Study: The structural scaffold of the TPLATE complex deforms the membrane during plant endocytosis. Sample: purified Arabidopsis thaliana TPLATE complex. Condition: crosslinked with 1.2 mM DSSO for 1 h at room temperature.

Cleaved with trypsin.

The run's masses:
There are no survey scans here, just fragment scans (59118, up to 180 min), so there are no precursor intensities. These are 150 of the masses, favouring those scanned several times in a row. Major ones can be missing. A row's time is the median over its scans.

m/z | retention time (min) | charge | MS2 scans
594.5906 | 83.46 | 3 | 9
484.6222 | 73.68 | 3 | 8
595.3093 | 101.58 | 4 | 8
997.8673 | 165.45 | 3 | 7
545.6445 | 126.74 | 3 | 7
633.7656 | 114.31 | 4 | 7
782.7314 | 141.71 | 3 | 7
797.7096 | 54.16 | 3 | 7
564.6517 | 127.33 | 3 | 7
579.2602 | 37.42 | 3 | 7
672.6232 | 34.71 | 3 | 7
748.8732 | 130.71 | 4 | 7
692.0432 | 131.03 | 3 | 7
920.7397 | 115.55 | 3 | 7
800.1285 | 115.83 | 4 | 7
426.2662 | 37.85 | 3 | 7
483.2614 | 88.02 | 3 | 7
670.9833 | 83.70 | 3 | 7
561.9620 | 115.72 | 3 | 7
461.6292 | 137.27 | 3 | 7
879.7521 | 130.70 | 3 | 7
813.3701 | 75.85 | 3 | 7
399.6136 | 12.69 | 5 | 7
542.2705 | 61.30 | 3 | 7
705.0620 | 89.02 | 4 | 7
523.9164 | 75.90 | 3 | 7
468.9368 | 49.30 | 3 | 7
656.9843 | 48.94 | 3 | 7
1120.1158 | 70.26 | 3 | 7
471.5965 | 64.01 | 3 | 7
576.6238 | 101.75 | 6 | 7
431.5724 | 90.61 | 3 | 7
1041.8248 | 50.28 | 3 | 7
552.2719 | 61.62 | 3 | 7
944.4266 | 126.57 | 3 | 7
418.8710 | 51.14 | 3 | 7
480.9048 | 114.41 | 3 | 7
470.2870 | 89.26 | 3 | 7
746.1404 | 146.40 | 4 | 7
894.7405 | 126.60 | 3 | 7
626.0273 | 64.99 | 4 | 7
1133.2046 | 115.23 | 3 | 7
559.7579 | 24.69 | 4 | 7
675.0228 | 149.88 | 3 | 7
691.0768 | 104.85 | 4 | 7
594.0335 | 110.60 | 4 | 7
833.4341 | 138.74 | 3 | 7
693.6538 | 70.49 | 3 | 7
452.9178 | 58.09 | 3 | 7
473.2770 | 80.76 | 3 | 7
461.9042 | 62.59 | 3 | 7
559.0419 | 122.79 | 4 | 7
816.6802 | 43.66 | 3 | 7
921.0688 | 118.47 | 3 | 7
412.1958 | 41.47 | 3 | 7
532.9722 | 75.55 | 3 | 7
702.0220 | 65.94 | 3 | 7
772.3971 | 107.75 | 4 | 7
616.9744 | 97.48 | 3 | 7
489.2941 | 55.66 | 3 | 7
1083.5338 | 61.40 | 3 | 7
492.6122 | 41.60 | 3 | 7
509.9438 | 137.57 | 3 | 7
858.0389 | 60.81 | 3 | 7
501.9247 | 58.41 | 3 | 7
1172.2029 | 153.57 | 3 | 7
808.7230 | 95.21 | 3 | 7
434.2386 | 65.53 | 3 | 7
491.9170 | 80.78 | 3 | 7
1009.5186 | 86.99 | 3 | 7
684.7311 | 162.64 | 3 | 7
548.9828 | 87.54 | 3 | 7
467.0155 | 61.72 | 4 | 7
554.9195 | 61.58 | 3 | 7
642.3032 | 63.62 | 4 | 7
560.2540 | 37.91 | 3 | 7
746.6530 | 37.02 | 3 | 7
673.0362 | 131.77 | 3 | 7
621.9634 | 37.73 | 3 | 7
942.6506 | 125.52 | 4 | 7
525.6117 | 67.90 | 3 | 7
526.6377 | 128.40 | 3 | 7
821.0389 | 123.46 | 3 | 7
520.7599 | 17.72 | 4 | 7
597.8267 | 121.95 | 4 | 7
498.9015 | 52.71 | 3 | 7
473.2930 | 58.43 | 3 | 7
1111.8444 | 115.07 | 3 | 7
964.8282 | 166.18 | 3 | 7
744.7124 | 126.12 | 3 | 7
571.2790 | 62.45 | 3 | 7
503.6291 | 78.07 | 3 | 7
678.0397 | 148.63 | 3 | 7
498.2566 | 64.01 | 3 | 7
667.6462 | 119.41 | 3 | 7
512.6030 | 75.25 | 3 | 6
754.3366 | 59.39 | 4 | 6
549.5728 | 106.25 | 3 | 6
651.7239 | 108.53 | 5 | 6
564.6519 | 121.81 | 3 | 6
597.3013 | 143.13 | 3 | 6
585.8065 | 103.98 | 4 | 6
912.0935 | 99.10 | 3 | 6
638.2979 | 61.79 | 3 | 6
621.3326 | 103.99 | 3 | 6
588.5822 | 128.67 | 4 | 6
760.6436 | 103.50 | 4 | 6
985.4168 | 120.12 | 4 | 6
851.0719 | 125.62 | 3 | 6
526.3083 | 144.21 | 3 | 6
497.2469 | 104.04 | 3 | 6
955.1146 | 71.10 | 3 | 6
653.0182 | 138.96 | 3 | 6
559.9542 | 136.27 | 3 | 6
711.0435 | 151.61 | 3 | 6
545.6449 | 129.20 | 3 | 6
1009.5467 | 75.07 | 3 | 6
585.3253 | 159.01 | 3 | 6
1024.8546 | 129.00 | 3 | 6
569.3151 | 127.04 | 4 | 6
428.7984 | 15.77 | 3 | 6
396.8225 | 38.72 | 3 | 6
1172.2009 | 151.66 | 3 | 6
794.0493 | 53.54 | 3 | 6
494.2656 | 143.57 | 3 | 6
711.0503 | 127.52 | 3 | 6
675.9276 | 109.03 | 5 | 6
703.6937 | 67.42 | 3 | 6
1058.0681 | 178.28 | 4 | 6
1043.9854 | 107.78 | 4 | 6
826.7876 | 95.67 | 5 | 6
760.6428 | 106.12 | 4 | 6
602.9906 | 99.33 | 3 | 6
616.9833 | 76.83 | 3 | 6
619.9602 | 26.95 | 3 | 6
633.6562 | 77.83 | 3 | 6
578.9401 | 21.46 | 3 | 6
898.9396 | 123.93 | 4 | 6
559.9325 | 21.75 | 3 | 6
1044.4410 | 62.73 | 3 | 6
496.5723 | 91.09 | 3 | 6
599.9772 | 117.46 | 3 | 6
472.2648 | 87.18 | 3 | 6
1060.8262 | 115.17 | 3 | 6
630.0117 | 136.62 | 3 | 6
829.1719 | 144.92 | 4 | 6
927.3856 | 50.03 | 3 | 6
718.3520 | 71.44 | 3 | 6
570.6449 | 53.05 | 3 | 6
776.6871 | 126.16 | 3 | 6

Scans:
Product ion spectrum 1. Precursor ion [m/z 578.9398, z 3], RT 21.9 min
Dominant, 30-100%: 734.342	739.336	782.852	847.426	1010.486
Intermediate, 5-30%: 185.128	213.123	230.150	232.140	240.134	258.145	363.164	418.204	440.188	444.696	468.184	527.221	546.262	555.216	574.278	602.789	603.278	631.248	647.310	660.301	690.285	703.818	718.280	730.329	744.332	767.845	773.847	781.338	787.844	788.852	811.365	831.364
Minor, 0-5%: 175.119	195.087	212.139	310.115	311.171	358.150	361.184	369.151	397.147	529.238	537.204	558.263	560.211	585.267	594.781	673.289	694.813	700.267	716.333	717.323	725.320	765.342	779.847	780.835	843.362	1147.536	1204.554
Assigned peaks:
175.12 y1+
232.14 y2+
361.18 y3+
418.20 y4+
546.26 y5+
647.31 y6+
734.34 y7+
847.43 y8+
1010.49 y9+
574.28 y10++
602.79 y11++
660.30 y12++
703.82 y13++
739.34 y14++
782.85 y15++
258.15 b2+
725.32 b7+
363.16 b7++
444.70 b8++
529.24 y5-NH3+
716.33 y7-H2O+
694.81 y13-H2O++
730.33 y14-H2O++
773.85 y15-H2O++
240.13 b2-H2O+
311.17 b3-H2O+
230.15 a2+
195.09 internal GH
310.12 internal DGH
358.15 internal GHY
397.15 internal SDGH
Suggested sequence: [Carbamidomethyl]-LSASDGHYISTQGEGR (moderate, 70%)
Protein: Transducin/WD40 repeat-like superfamily protein (AN1_LOCUS15418, A0A654FHP1), if the peptide is right

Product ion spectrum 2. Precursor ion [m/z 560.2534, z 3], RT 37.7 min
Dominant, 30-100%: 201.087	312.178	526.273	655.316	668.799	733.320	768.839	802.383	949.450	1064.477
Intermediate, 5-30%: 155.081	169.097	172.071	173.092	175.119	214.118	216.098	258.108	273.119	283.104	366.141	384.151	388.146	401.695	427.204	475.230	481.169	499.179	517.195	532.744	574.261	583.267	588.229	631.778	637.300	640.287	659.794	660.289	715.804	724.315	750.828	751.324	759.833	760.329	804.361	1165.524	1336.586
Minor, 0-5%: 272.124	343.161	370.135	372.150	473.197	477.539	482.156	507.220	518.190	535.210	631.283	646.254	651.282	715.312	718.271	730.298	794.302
Assigned peaks:
175.12 y1+
312.18 y2+
427.20 y3+
526.27 y4+
655.32 y5+
802.38 y6+
401.70 y6++
949.45 y7+
475.23 y7++
1064.48 y8+
532.74 y8++
1165.52 y9+
583.27 y9++
640.29 y10++
1336.59 y11+
668.80 y11++
733.32 y12++
768.84 y13++
804.36 y14++
214.12 b3+
343.16 b4+
730.30 b8+
637.30 y5-H2O+
574.26 y9-H2O++
631.28 y10-H2O++
631.78 y10-NH3++
659.79 y11-H2O++
660.29 y11-NH3++
724.32 y12-H2O++
759.83 y13-H2O++
760.33 y13-NH3++
172.07 internal GN
173.09 internal AE-CO
201.09 internal AE
216.10 internal NT
258.11 internal AEG
272.12 internal AAE
273.12 internal GNT
372.15 internal AEGN
388.15 internal GNTD
Suggested sequence: AAAEGNTDFFEVDHR (very strong, 99%)
Protein: hypothetical protein (AXX17_At5g56720, A0A178UDG0)

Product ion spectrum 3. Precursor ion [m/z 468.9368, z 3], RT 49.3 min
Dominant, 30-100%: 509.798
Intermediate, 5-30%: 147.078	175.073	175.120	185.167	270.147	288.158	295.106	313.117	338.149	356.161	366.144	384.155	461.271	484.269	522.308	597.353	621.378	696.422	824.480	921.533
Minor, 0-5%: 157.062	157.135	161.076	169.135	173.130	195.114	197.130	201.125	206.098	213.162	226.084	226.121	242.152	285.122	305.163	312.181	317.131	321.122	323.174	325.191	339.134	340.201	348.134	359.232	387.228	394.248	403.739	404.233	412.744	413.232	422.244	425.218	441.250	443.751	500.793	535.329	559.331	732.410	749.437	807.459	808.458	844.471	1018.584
Assigned peaks:
175.12 y1+
312.18 y2+
413.23 y3+
484.27 y4+
597.35 y5+
696.42 y6+
824.48 y7+
412.74 y7++
461.27 y8++
1018.58 y9+
509.80 y9++
559.33 y10++
175.07 b2+
288.16 b3+
387.23 b4+
808.46 b8+
340.20 y6-NH3++
807.46 y7-NH3+
403.74 y7-H2O++
404.23 y7-NH3++
500.79 y9-H2O++
157.06 b2-H2O+
270.15 b3-H2O+
147.08 a2+
359.23 a4+
169.14 internal VP-CO
173.13 internal SL-CO
185.17 internal LV-CO
195.11 internal PP
197.13 internal VP
201.13 internal SL
213.16 internal LV
226.12 internal PQ
323.17 internal PPQ
325.19 internal PQV
422.24 internal VPPQ
535.33 internal PPQVL
Suggested sequence: SSLVPPQVLATHR (very strong, 99%)
Protein: Transducin/WD40 repeat-like superfamily protein (TWD40-2, F4KIH8)

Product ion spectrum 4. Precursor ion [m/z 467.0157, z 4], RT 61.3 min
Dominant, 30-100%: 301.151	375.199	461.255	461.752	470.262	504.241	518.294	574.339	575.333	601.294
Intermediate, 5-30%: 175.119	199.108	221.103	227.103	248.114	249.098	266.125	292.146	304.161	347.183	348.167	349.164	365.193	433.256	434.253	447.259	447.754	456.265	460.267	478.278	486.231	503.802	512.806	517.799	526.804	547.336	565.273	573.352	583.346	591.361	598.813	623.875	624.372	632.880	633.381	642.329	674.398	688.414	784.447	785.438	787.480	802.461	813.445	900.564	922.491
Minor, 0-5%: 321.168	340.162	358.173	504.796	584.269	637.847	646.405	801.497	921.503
Assigned peaks:
175.12 y1+
304.16 y2+
375.20 y3+
504.24 y4+
601.29 y5+
301.15 y5++
813.45 y7+
637.85 y11++
266.13 b2+
365.19 b3+
478.28 b4+
591.36 b5+
688.41 b6+
802.46 b7+
470.26 b8++
526.80 b9++
583.35 b10++
632.88 b11++
358.17 y3-NH3+
486.23 y4-H2O+
584.27 y5-NH3+
292.15 y5-H2O++
248.11 b2-H2O+
249.10 b2-NH3+
347.18 b3-H2O+
348.17 b3-NH3+
460.27 b4-H2O+
461.26 b4-NH3+
573.35 b5-H2O+
574.34 b5-NH3+
784.45 b7-H2O+
785.44 b7-NH3+
921.50 b8-H2O+
922.49 b8-NH3+
461.75 b8-NH3++
517.80 b9-H2O++
518.29 b9-NH3++
623.88 b11-H2O++
624.37 b11-NH3++
199.11 internal PE-CO
227.10 internal PE
349.16 internal PNH
575.33 internal PNHIL
674.40 internal PNHILV
633.38 b11++ 13C
Suggested sequence: QHVIIPNHILVPEAER (very strong, 99%)
Protein: Flocculation protein (DUF1296) (At3g07660, Q0WUY5)

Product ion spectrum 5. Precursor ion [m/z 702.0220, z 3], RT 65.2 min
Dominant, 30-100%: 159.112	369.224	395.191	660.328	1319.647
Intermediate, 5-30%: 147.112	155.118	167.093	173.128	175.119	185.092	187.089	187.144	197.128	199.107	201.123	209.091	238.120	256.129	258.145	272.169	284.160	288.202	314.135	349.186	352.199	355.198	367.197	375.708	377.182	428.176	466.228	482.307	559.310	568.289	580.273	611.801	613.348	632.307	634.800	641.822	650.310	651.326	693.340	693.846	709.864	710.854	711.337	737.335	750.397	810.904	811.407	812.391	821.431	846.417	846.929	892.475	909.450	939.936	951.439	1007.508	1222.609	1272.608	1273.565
Assigned peaks:
175.12 y1+
272.17 y2+
369.22 y3+
482.31 y4+
613.35 y5+
750.40 y6+
375.71 y6++
821.43 y7+
892.48 y8+
1007.51 y9+
568.29 y10++
1222.61 y11+
611.80 y11++
1319.65 y12+
660.33 y12++
709.86 y13++
810.90 y15++
846.42 y16++
314.14 b3+
352.20 y3-NH3+
367.20 y6-NH3++
651.33 y12-H2O++
209.09 b2-H2O+
395.19 b4-H2O+
466.23 b5-H2O+
199.11 a2+
173.13 internal TV-CO
185.09 internal PS
197.13 internal VP
201.12 internal TV
258.15 internal SVA
284.16 internal PSV
355.20 internal PSVA
428.18 internal PSQD
811.41 y15++ 13C
Suggested sequence: EPSVATTVPSQDAAHMLPPR (very strong, 99%)
Protein: Protein kinase domain-containing protein (At1g16270, A0A5S9UQU0)

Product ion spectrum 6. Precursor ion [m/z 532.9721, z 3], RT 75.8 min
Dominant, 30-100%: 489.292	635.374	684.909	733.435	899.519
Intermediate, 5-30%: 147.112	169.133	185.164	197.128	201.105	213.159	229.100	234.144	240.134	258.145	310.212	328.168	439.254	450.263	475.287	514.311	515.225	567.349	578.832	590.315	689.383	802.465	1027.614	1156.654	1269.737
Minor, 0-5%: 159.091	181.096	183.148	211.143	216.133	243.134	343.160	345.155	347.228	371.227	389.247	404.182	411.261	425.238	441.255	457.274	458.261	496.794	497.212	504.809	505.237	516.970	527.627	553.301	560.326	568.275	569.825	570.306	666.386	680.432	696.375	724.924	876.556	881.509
Assigned peaks:
147.11 y1+
234.14 y2+
347.23 y3+
475.29 y4+
590.32 y5+
689.38 y6+
802.47 y7+
899.52 y8+
450.26 y8++
1027.61 y9+
514.31 y9++
1156.65 y10+
578.83 y10++
1269.74 y11+
635.37 y11++
684.91 y12++
733.44 y13++
489.29 y13+++
229.10 b2+
328.17 b3+
441.26 b4+
216.13 y2-H2O+
457.27 y4-H2O+
458.26 y4-NH3+
881.51 y8-H2O+
569.83 y10-H2O++
724.92 y13-NH3++
553.30 b10-NH3++
201.11 a2+
169.13 internal PV-CO
183.15 internal PL-CO
185.16 internal VL-CO
197.13 internal PV
211.14 internal PL
213.16 internal VL
240.13 internal EK-H2O
243.13 internal LE
258.15 internal EK
310.21 internal PVL
343.16 internal VDQ
371.23 internal LEK
425.24 internal PLVD
439.25 internal PVLE
567.35 internal PVLEK
666.39 internal PLVDQL
Suggested sequence: MPVLEKPLVDQLSK (very strong, 99%)
Protein: Calcium-binding EF hand family protein (AN1_LOCUS2300, A0A654ECX6)

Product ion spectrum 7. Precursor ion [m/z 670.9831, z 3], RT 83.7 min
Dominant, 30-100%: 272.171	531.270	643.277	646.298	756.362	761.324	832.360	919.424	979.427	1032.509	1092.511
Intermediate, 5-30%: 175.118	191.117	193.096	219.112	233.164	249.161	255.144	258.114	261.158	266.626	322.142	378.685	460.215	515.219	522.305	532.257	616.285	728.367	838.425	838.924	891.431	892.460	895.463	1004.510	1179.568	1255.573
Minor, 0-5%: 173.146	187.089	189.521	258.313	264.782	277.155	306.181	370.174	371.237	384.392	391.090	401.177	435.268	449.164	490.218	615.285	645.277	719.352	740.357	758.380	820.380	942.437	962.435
Assigned peaks:
175.12 y1+
272.17 y2+
371.24 y3+
531.27 y4+
646.30 y5+
761.32 y6+
832.36 y7+
979.43 y8+
490.22 y8++
1092.51 y9+
1255.57 y10+
401.18 b3+
515.22 b4+
258.11 b4++
643.28 b5+
322.14 b5++
756.36 b6+
378.69 b6++
919.42 b7+
460.22 b7++
1032.51 b8+
1179.57 b9+
255.14 y2-NH3+
370.17 b6-NH3++
615.29 a5+
728.37 a6+
891.43 a7+
1004.51 a8+
191.12 internal FA-CO
219.11 internal FA
233.16 internal IF-CO
249.16 internal LY-CO
261.16 internal IF
277.16 internal LY
391.09 internal DDC[Carbamidomethyl]
449.16 internal FADD
Suggested sequence: RDENQLYIFADDC[Carbamidomethyl]VPR (very strong, 99%)
Protein: Spliceosome-associated protein 130 A (SAP130A, P0DKL4)

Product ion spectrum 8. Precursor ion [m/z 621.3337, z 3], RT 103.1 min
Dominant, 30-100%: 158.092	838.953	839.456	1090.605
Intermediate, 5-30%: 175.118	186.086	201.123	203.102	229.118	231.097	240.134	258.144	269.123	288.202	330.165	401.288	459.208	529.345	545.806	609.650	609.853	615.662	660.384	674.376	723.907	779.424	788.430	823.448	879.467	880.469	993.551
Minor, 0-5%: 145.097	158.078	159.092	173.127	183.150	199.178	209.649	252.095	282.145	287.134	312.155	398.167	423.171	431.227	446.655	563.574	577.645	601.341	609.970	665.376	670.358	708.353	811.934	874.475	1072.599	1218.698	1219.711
Assigned peaks:
175.12 y1+
288.20 y2+
401.29 y3+
529.35 y4+
660.38 y5+
823.45 y6+
880.47 y7+
993.55 y8+
1090.61 y9+
545.81 y9++
1218.70 y10+
609.85 y10++
674.38 y11++
723.91 y12++
788.43 y13++
838.95 y14++
874.48 y15++
186.09 b2+
287.13 b3+
601.34 y10-NH3++
779.42 y13-H2O++
269.12 b3-H2O+
398.17 b4-H2O+
158.09 a2+
615.66 parent-NH3+++
201.12 internal EV-CO
203.10 internal TE-CO
229.12 internal EV
231.10 internal TE
240.13 internal EK-H2O
258.14 internal EK
312.16 internal TEV-H2O
330.17 internal TEV
423.17 internal YMQ
431.23 internal PLGY
459.21 internal TEVE
839.46 y14++ 13C
1219.71 y10+ 13C
Suggested sequence: NATEVEKPLGYMQLLR (very strong, 99%)
Protein: Phosphatidylinositol 3-and 4-kinase family protein with FAT domain-containing protein (TRA1A, F4IPJ1)

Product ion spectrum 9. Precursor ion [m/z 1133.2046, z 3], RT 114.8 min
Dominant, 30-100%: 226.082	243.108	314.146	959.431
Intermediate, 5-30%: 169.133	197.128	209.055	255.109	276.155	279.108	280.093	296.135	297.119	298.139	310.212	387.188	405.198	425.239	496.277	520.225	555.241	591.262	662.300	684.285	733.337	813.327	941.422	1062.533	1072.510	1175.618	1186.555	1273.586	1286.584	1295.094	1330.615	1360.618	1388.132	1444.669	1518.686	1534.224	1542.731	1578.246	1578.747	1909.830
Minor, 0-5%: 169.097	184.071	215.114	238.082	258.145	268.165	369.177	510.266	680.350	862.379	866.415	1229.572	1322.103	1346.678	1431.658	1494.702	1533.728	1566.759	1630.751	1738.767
Assigned peaks:
276.16 y2+
405.20 y3+
520.23 y4+
591.26 y5+
296.14 y5++
662.30 y6+
733.34 y7+
862.38 y8+
959.43 y9+
1072.51 y10+
1186.56 y11+
1273.59 y12+
1360.62 y13+
1431.66 y14+
1518.69 y15+
1738.77 y17+
1909.83 y19+
1295.09 y25++
1330.62 y26++
1388.13 y27++
1444.67 y28++
1542.73 y30++
1578.25 y31++
243.11 b2+
314.15 b3+
510.27 b5+
258.15 y2-H2O+
387.19 y3-H2O+
941.42 y9-H2O+
1286.58 y25-NH3++
1322.10 y26-NH3++
1533.73 y30-H2O++
1534.22 y30-NH3++
226.08 b2-NH3+
297.12 b3-NH3+
215.11 a2+
169.10 internal AP
169.13 internal PV-CO
197.13 internal PV
268.17 internal APV
298.14 internal PEA
310.21 internal PVL
369.18 internal PEAA
425.24 internal PVLD
496.28 internal PVLDA
555.24 internal PEAAAD
680.35 internal PFANHL
1578.75 y31++ 13C
Suggested sequence: NQAPVLDAPFANHLGNGYSASSNLPEAAADEEK (very strong, 99%)
Protein: Calcium-binding EF hand family protein (ATEH1, Q9LM78)

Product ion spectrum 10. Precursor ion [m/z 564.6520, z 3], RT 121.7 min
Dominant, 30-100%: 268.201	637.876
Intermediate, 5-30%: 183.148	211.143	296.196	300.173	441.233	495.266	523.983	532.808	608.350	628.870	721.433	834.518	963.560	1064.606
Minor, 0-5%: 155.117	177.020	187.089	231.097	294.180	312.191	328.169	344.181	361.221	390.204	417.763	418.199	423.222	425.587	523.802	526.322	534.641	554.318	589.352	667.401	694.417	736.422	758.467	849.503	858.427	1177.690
Assigned peaks:
294.18 y2+
608.35 y5+
721.43 y6+
361.22 y6++
963.56 y8+
Suggested sequence: KQMDILIELKDAFK (moderate, 70%); else KQMDILEILKDAFK (very weak, 15%)
The peaks leave doubt about the order of one residue pair.
Protein: Phosphate transporter PHO1 homolog 1 (PHO1-H1, Q93ZF5), if the peptide is right

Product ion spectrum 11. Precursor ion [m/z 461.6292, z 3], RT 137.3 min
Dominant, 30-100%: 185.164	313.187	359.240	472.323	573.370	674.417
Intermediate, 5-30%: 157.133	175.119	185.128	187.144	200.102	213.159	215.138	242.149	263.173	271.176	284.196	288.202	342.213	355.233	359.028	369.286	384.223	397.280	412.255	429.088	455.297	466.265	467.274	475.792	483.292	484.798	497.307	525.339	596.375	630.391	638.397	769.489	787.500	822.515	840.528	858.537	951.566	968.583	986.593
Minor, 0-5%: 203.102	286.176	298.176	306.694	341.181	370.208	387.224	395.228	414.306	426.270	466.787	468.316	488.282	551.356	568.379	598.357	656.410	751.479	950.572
Assigned peaks:
175.12 y1+
288.20 y2+
359.24 y3+
472.32 y4+
573.37 y5+
674.42 y6+
787.50 y7+
858.54 y8+
986.59 y9+
213.16 b2+
284.20 b3+
397.28 b4+
525.34 b5+
596.38 b6+
271.18 y2-NH3+
342.21 y3-NH3+
455.30 y4-NH3+
656.41 y6-H2O+
769.49 y7-H2O+
840.53 y8-H2O+
968.58 y9-H2O+
484.80 y9-H2O++
185.16 a2+
369.29 a4+
568.38 a6+
157.13 internal AI-CO
185.13 internal AI
187.14 internal LT-CO
200.10 internal QA
203.10 internal TT
215.14 internal LT
242.15 internal IQ
286.18 internal ALT
313.19 internal AIQ
384.22 internal AIQA
387.22 internal ALTT
412.26 internal VAIQ
426.27 internal IQAL
Suggested sequence: IVAIQALTTIAIR (very strong, 99%)
Protein: SH3 domain-containing protein (AXX17_At2g06100, A0A178VS05)

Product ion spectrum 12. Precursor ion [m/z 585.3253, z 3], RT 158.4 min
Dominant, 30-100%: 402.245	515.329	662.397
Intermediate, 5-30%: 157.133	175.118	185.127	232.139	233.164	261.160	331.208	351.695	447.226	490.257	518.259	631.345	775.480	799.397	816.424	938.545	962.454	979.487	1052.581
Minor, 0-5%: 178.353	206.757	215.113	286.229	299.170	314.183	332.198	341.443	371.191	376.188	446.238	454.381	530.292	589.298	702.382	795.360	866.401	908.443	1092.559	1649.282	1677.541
Assigned peaks:
175.12 y1+
232.14 y2+
331.21 y3+
402.25 y4+
515.33 y5+
662.40 y6+
775.48 y7+
938.55 y8+
1052.58 y9+
185.13 b2+
371.19 b4+
518.26 b5+
631.35 b6+
702.38 b7+
816.42 b8+
979.49 b9+
1092.56 b10+
215.11 y2-NH3+
314.18 y3-NH3+
799.40 b8-NH3+
962.45 b9-NH3+
157.13 a2+
233.16 internal FL-CO
261.16 internal FL
299.17 internal LAN
332.20 internal FLA
376.19 internal DFL
446.24 internal FLAN
Suggested sequence: LAADFLANYIFLAVGR (very strong, 99%)
Protein: DEAD-box ATP-dependent RNA helicase 37 (RH37, Q84W89)

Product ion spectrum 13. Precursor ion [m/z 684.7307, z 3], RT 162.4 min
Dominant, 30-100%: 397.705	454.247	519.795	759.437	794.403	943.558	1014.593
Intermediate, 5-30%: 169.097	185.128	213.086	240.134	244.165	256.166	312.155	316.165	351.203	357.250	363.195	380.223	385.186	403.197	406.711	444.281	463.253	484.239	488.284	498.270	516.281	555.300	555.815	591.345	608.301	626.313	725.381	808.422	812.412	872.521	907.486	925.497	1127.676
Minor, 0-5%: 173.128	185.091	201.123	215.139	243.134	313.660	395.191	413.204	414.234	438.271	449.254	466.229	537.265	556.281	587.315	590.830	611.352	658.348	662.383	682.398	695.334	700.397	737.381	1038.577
Assigned peaks:
244.17 y2+
357.25 y3+
444.28 y4+
591.35 y5+
662.38 y6+
759.44 y7+
380.22 y7++
872.52 y8+
943.56 y9+
1014.59 y10+
1127.68 y11+
213.09 b2+
312.16 b3+
413.20 b4+
484.24 b5+
626.31 b7+
725.38 b8+
812.41 b9+
925.50 b10+
1038.58 b11+
395.19 b4-H2O+
466.23 b5-H2O+
537.27 b6-H2O+
608.30 b7-H2O+
794.40 b9-H2O+
907.49 b10-H2O+
185.09 a2+
169.10 internal PA
173.13 internal VT-CO
185.13 internal LA
201.12 internal VT
256.17 internal LAA
316.17 internal PAF
403.20 internal PAFS
516.28 internal PAFSL
Suggested sequence: PDVTAAAVSILAALPAFSLPK (very strong, 99%)
Protein: Protein TPLATE (TPLATE, F4J8D3)

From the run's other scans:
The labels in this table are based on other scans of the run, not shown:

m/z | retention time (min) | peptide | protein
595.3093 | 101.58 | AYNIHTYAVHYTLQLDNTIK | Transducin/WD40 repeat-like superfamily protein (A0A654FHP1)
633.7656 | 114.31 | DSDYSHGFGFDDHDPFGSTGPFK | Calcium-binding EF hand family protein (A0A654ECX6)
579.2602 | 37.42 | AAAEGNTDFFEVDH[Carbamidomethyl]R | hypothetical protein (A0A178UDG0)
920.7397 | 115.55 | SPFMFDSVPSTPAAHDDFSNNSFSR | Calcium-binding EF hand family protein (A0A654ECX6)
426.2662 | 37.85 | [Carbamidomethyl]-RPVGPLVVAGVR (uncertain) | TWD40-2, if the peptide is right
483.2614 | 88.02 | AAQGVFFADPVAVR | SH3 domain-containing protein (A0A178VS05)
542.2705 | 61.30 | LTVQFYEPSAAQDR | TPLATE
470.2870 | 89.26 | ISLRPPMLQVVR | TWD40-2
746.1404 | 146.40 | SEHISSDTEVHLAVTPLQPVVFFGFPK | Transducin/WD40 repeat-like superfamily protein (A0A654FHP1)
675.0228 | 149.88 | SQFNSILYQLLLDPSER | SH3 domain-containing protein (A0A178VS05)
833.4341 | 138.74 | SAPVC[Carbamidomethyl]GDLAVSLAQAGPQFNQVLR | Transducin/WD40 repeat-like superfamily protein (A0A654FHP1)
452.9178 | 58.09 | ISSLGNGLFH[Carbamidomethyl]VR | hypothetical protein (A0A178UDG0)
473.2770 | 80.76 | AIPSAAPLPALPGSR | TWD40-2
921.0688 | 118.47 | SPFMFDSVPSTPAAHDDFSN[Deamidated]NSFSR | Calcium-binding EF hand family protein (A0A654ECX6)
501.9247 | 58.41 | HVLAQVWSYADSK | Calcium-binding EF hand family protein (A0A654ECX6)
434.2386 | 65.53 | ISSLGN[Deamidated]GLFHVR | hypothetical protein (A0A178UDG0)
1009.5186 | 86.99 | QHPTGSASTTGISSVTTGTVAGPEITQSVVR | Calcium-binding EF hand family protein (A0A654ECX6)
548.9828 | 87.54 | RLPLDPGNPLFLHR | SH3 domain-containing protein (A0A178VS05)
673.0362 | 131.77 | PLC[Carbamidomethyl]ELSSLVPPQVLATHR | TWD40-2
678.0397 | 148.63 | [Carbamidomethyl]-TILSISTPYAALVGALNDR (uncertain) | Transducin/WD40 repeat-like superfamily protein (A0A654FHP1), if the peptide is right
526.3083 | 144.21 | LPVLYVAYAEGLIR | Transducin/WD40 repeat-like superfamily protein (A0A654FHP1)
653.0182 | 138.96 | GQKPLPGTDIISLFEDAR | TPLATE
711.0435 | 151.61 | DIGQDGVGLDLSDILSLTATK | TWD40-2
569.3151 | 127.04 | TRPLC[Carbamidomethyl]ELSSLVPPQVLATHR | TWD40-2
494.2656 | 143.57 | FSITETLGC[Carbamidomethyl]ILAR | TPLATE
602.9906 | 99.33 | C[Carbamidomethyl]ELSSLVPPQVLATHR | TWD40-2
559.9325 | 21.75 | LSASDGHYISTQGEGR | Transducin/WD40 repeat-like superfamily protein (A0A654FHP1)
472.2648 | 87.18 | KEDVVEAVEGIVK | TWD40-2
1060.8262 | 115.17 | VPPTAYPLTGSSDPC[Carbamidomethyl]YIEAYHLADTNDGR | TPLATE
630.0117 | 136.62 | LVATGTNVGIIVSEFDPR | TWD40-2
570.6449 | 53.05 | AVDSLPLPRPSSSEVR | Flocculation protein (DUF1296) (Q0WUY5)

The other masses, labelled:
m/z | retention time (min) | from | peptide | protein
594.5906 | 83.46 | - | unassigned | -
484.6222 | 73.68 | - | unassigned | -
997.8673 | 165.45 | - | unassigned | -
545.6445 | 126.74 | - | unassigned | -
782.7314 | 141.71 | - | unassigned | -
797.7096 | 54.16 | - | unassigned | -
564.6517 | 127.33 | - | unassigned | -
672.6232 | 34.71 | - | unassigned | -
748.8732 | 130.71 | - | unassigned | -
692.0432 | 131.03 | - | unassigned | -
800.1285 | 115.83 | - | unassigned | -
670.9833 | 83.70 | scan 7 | RDENQLYIFADDC[Carbamidomethyl]VPR | SAP130A
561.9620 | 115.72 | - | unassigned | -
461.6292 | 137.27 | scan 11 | IVAIQALTTIAIR | SH3 domain-containing protein (A0A178VS05)
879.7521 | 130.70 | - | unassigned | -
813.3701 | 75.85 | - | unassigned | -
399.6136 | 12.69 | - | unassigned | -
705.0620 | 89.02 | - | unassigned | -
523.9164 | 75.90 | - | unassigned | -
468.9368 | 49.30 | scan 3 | SSLVPPQVLATHR | TWD40-2
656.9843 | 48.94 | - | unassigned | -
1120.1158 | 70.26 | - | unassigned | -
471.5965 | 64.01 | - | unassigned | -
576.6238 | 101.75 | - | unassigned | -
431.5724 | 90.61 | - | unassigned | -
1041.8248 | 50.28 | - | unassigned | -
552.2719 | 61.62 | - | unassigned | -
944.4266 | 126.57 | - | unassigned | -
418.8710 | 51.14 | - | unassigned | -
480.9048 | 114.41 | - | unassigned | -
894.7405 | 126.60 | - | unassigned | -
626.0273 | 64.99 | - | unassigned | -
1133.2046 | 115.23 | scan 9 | NQAPVLDAPFANHLGNGYSASSNLPEAAADEEK | ATEH1
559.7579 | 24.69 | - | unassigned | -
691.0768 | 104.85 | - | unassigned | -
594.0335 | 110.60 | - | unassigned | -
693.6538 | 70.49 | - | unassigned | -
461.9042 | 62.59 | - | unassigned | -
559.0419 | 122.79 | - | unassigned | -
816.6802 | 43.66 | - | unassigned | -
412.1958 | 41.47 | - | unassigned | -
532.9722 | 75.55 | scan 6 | MPVLEKPLVDQLSK | Calcium-binding EF hand family protein (A0A654ECX6)
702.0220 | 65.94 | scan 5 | EPSVATTVPSQDAAHMLPPR | Protein kinase domain-containing protein (A0A5S9UQU0)
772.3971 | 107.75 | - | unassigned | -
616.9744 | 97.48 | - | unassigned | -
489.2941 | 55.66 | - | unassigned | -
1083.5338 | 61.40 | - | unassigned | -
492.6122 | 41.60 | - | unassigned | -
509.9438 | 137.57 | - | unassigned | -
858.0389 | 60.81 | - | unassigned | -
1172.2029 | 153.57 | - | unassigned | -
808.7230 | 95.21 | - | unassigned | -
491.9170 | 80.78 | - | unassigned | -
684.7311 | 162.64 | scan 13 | PDVTAAAVSILAALPAFSLPK | TPLATE
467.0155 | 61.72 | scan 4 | QHVIIPNHILVPEAER | Flocculation protein (DUF1296) (Q0WUY5)
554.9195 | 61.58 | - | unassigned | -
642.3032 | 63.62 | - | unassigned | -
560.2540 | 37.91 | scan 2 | AAAEGNTDFFEVDHR | hypothetical protein (A0A178UDG0)
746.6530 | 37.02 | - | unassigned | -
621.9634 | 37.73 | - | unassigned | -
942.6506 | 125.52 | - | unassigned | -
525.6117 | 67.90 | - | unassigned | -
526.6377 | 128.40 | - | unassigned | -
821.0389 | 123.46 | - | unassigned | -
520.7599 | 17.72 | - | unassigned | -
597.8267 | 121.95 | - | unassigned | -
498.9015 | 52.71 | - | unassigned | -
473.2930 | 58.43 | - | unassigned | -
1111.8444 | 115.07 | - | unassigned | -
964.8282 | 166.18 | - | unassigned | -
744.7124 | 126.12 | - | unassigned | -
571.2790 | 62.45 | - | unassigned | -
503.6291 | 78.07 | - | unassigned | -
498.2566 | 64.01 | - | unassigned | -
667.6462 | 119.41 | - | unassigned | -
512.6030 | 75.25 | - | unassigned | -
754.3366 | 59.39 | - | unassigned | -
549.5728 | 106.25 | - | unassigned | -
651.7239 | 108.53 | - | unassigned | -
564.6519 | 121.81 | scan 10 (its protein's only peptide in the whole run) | KQMDILIELKDAFK (uncertain) | PHO1-H1, if the peptide is right (rests on one peptide)
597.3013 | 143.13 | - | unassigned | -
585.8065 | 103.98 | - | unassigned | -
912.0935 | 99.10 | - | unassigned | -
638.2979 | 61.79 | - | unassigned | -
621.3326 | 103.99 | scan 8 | NATEVEKPLGYMQLLR | TRA1A
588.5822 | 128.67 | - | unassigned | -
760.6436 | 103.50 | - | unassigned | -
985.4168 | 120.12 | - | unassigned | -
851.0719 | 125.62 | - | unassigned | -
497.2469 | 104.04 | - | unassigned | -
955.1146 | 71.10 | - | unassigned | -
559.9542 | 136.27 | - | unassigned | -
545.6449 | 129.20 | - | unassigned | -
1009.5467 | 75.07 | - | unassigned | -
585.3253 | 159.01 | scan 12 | LAADFLANYIFLAVGR | RH37
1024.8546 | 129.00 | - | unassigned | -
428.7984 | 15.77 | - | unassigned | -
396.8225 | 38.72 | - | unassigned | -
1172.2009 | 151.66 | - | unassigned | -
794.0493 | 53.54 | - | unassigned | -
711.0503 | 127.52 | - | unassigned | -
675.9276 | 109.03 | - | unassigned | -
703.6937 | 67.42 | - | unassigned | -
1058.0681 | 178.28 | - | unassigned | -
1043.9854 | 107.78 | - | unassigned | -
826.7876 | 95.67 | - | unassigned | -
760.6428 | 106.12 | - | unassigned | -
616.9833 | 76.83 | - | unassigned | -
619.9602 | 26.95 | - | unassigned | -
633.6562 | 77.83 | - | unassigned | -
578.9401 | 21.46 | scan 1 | [Carbamidomethyl]-LSASDGHYISTQGEGR (uncertain) | Transducin/WD40 repeat-like superfamily protein (A0A654FHP1), if the peptide is right
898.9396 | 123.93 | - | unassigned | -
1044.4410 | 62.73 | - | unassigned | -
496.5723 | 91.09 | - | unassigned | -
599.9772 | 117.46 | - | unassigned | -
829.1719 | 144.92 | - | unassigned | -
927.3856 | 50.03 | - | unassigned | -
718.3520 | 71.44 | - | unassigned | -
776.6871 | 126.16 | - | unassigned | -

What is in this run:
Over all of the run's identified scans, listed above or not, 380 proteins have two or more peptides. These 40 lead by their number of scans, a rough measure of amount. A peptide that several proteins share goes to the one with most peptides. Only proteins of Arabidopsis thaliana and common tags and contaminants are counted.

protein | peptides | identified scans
Protein TPLATE (TPLATE, F4J8D3) | 137 | 1332
Transducin/WD40 repeat-like superfamily protein (TWD40-2, F4KIH8) | 135 | 1245
SH3 domain-containing protein (AXX17_At2g06100, A0A178VS05) | 72 | 652
Transducin/WD40 repeat-like superfamily protein (AN1_LOCUS15418, A0A654FHP1) | 112 | 498
Calcium-binding EF hand family protein (AN1_LOCUS2300, A0A654ECX6) | 57 | 284
hypothetical protein (AXX17_At5g56720, A0A178UDG0) | 46 | 211
Phosphatidylinositol 3-and 4-kinase family protein with FAT domain-containing protein (TRA1A, F4IPJ1) | 86 | 157
Calcium-binding EF hand family protein (ATEH1, Q9LM78) | 24 | 128
Acetyl-CoA carboxylase 2 (ACC2, F4I1L3) | 59 | 116
RAF-like serine/threonine-protein kinase 20 (RAF20, Q9SAJ2) | 30 | 100
Spliceosome-associated protein 130 A (SAP130A, P0DKL4) | 30 | 98
Trypsin (P00761, Sus scrofa), a common contaminant | 4 | 95
Tubulin alpha-2 chain (TUBA2, B9DGT7) | 18 | 84
Flocculation protein (DUF1296) (At3g07660, Q0WUY5) | 22 | 83
Protein RRC1 (RRC1, Q9C5J3) | 23 | 62
Biotin carboxylase, chloroplastic (CAC2, O04983) | 18 | 62
Uncharacterized protein (AXX17_At3g44550, A0A178V8C7) | 27 | 60
Heat shock 70 kDa protein 1 (HSP70-1, P22953) | 21 | 60
Tubulin beta-7 chain (TUBB7, P29515) | 25 | 56
Coatomer subunit zeta (AT9943_LOCUS1327, A0A7G2DVM6) | 8 | 55
DEAD-box ATP-dependent RNA helicase 37 (RH37, Q84W89) | 14 | 50
Protein kinase domain-containing protein (At1g16270, A0A5S9UQU0) | 17 | 48
Nuclear transport factor 2 (NTF2, Q9FME2) | 16 | 40
Eukaryotic translation initiation factor 4G (EIF4G, Q76E23) | 22 | 38
Keratin, type II cytoskeletal 1 (KRT1, P04264, Homo sapiens), a common contaminant | 15 | 32
Glyceraldehyde-3-phosphate dehydrogenase GAPC1, cytosolic (GAPC1, P25858) | 11 | 30
SUPPRESSOR-OF-WHITE-APRICOT/SURP RNA-binding domain containing protein 1 (SWAP1, O49570) | 14 | 29
Eukaryotic translation initiation factor 5A-2 (ELF5A-2, Q93VP3) | 8 | 28
Keratin, type I cytoskeletal 10 (KRT10, P13645, Homo sapiens), a common contaminant | 14 | 27
Protein PHYTOCHROME-DEPENDENT LATE-FLOWERING (PHL, F4IDB2) | 13 | 27
S-adenosylmethionine synthase 4 (METK4, Q9LUT2) | 12 | 26
DExH-box ATP-dependent RNA helicase DExH12 (BRR2A, Q9SYP1) | 20 | 25
PB1 domain-containing protein (AN1_LOCUS7164, A0A654EQW2) | 11 | 25
Transcription regulator (NOT1, F4HVV6) | 19 | 24
Regulator of Vps4 activity in the MVB pathway protein (AN1_LOCUS3453, A0A654EF48) | 15 | 24
RAF-like serine/threonine-protein kinase 24 (RAF24, O64768) | 13 | 23
hypothetical protein (AN1_LOCUS26742, A0A654GF01) | 17 | 22
Coatomer subunit beta'-1 (At1g79990, Q9CAA0) | 13 | 21
Tubulin beta-3 chain (TUBB3, Q9ASR0) | 4 | 21
Pre-mRNA-processing-splicing factor 8A (PRP8A, Q9SSD2) | 14 | 20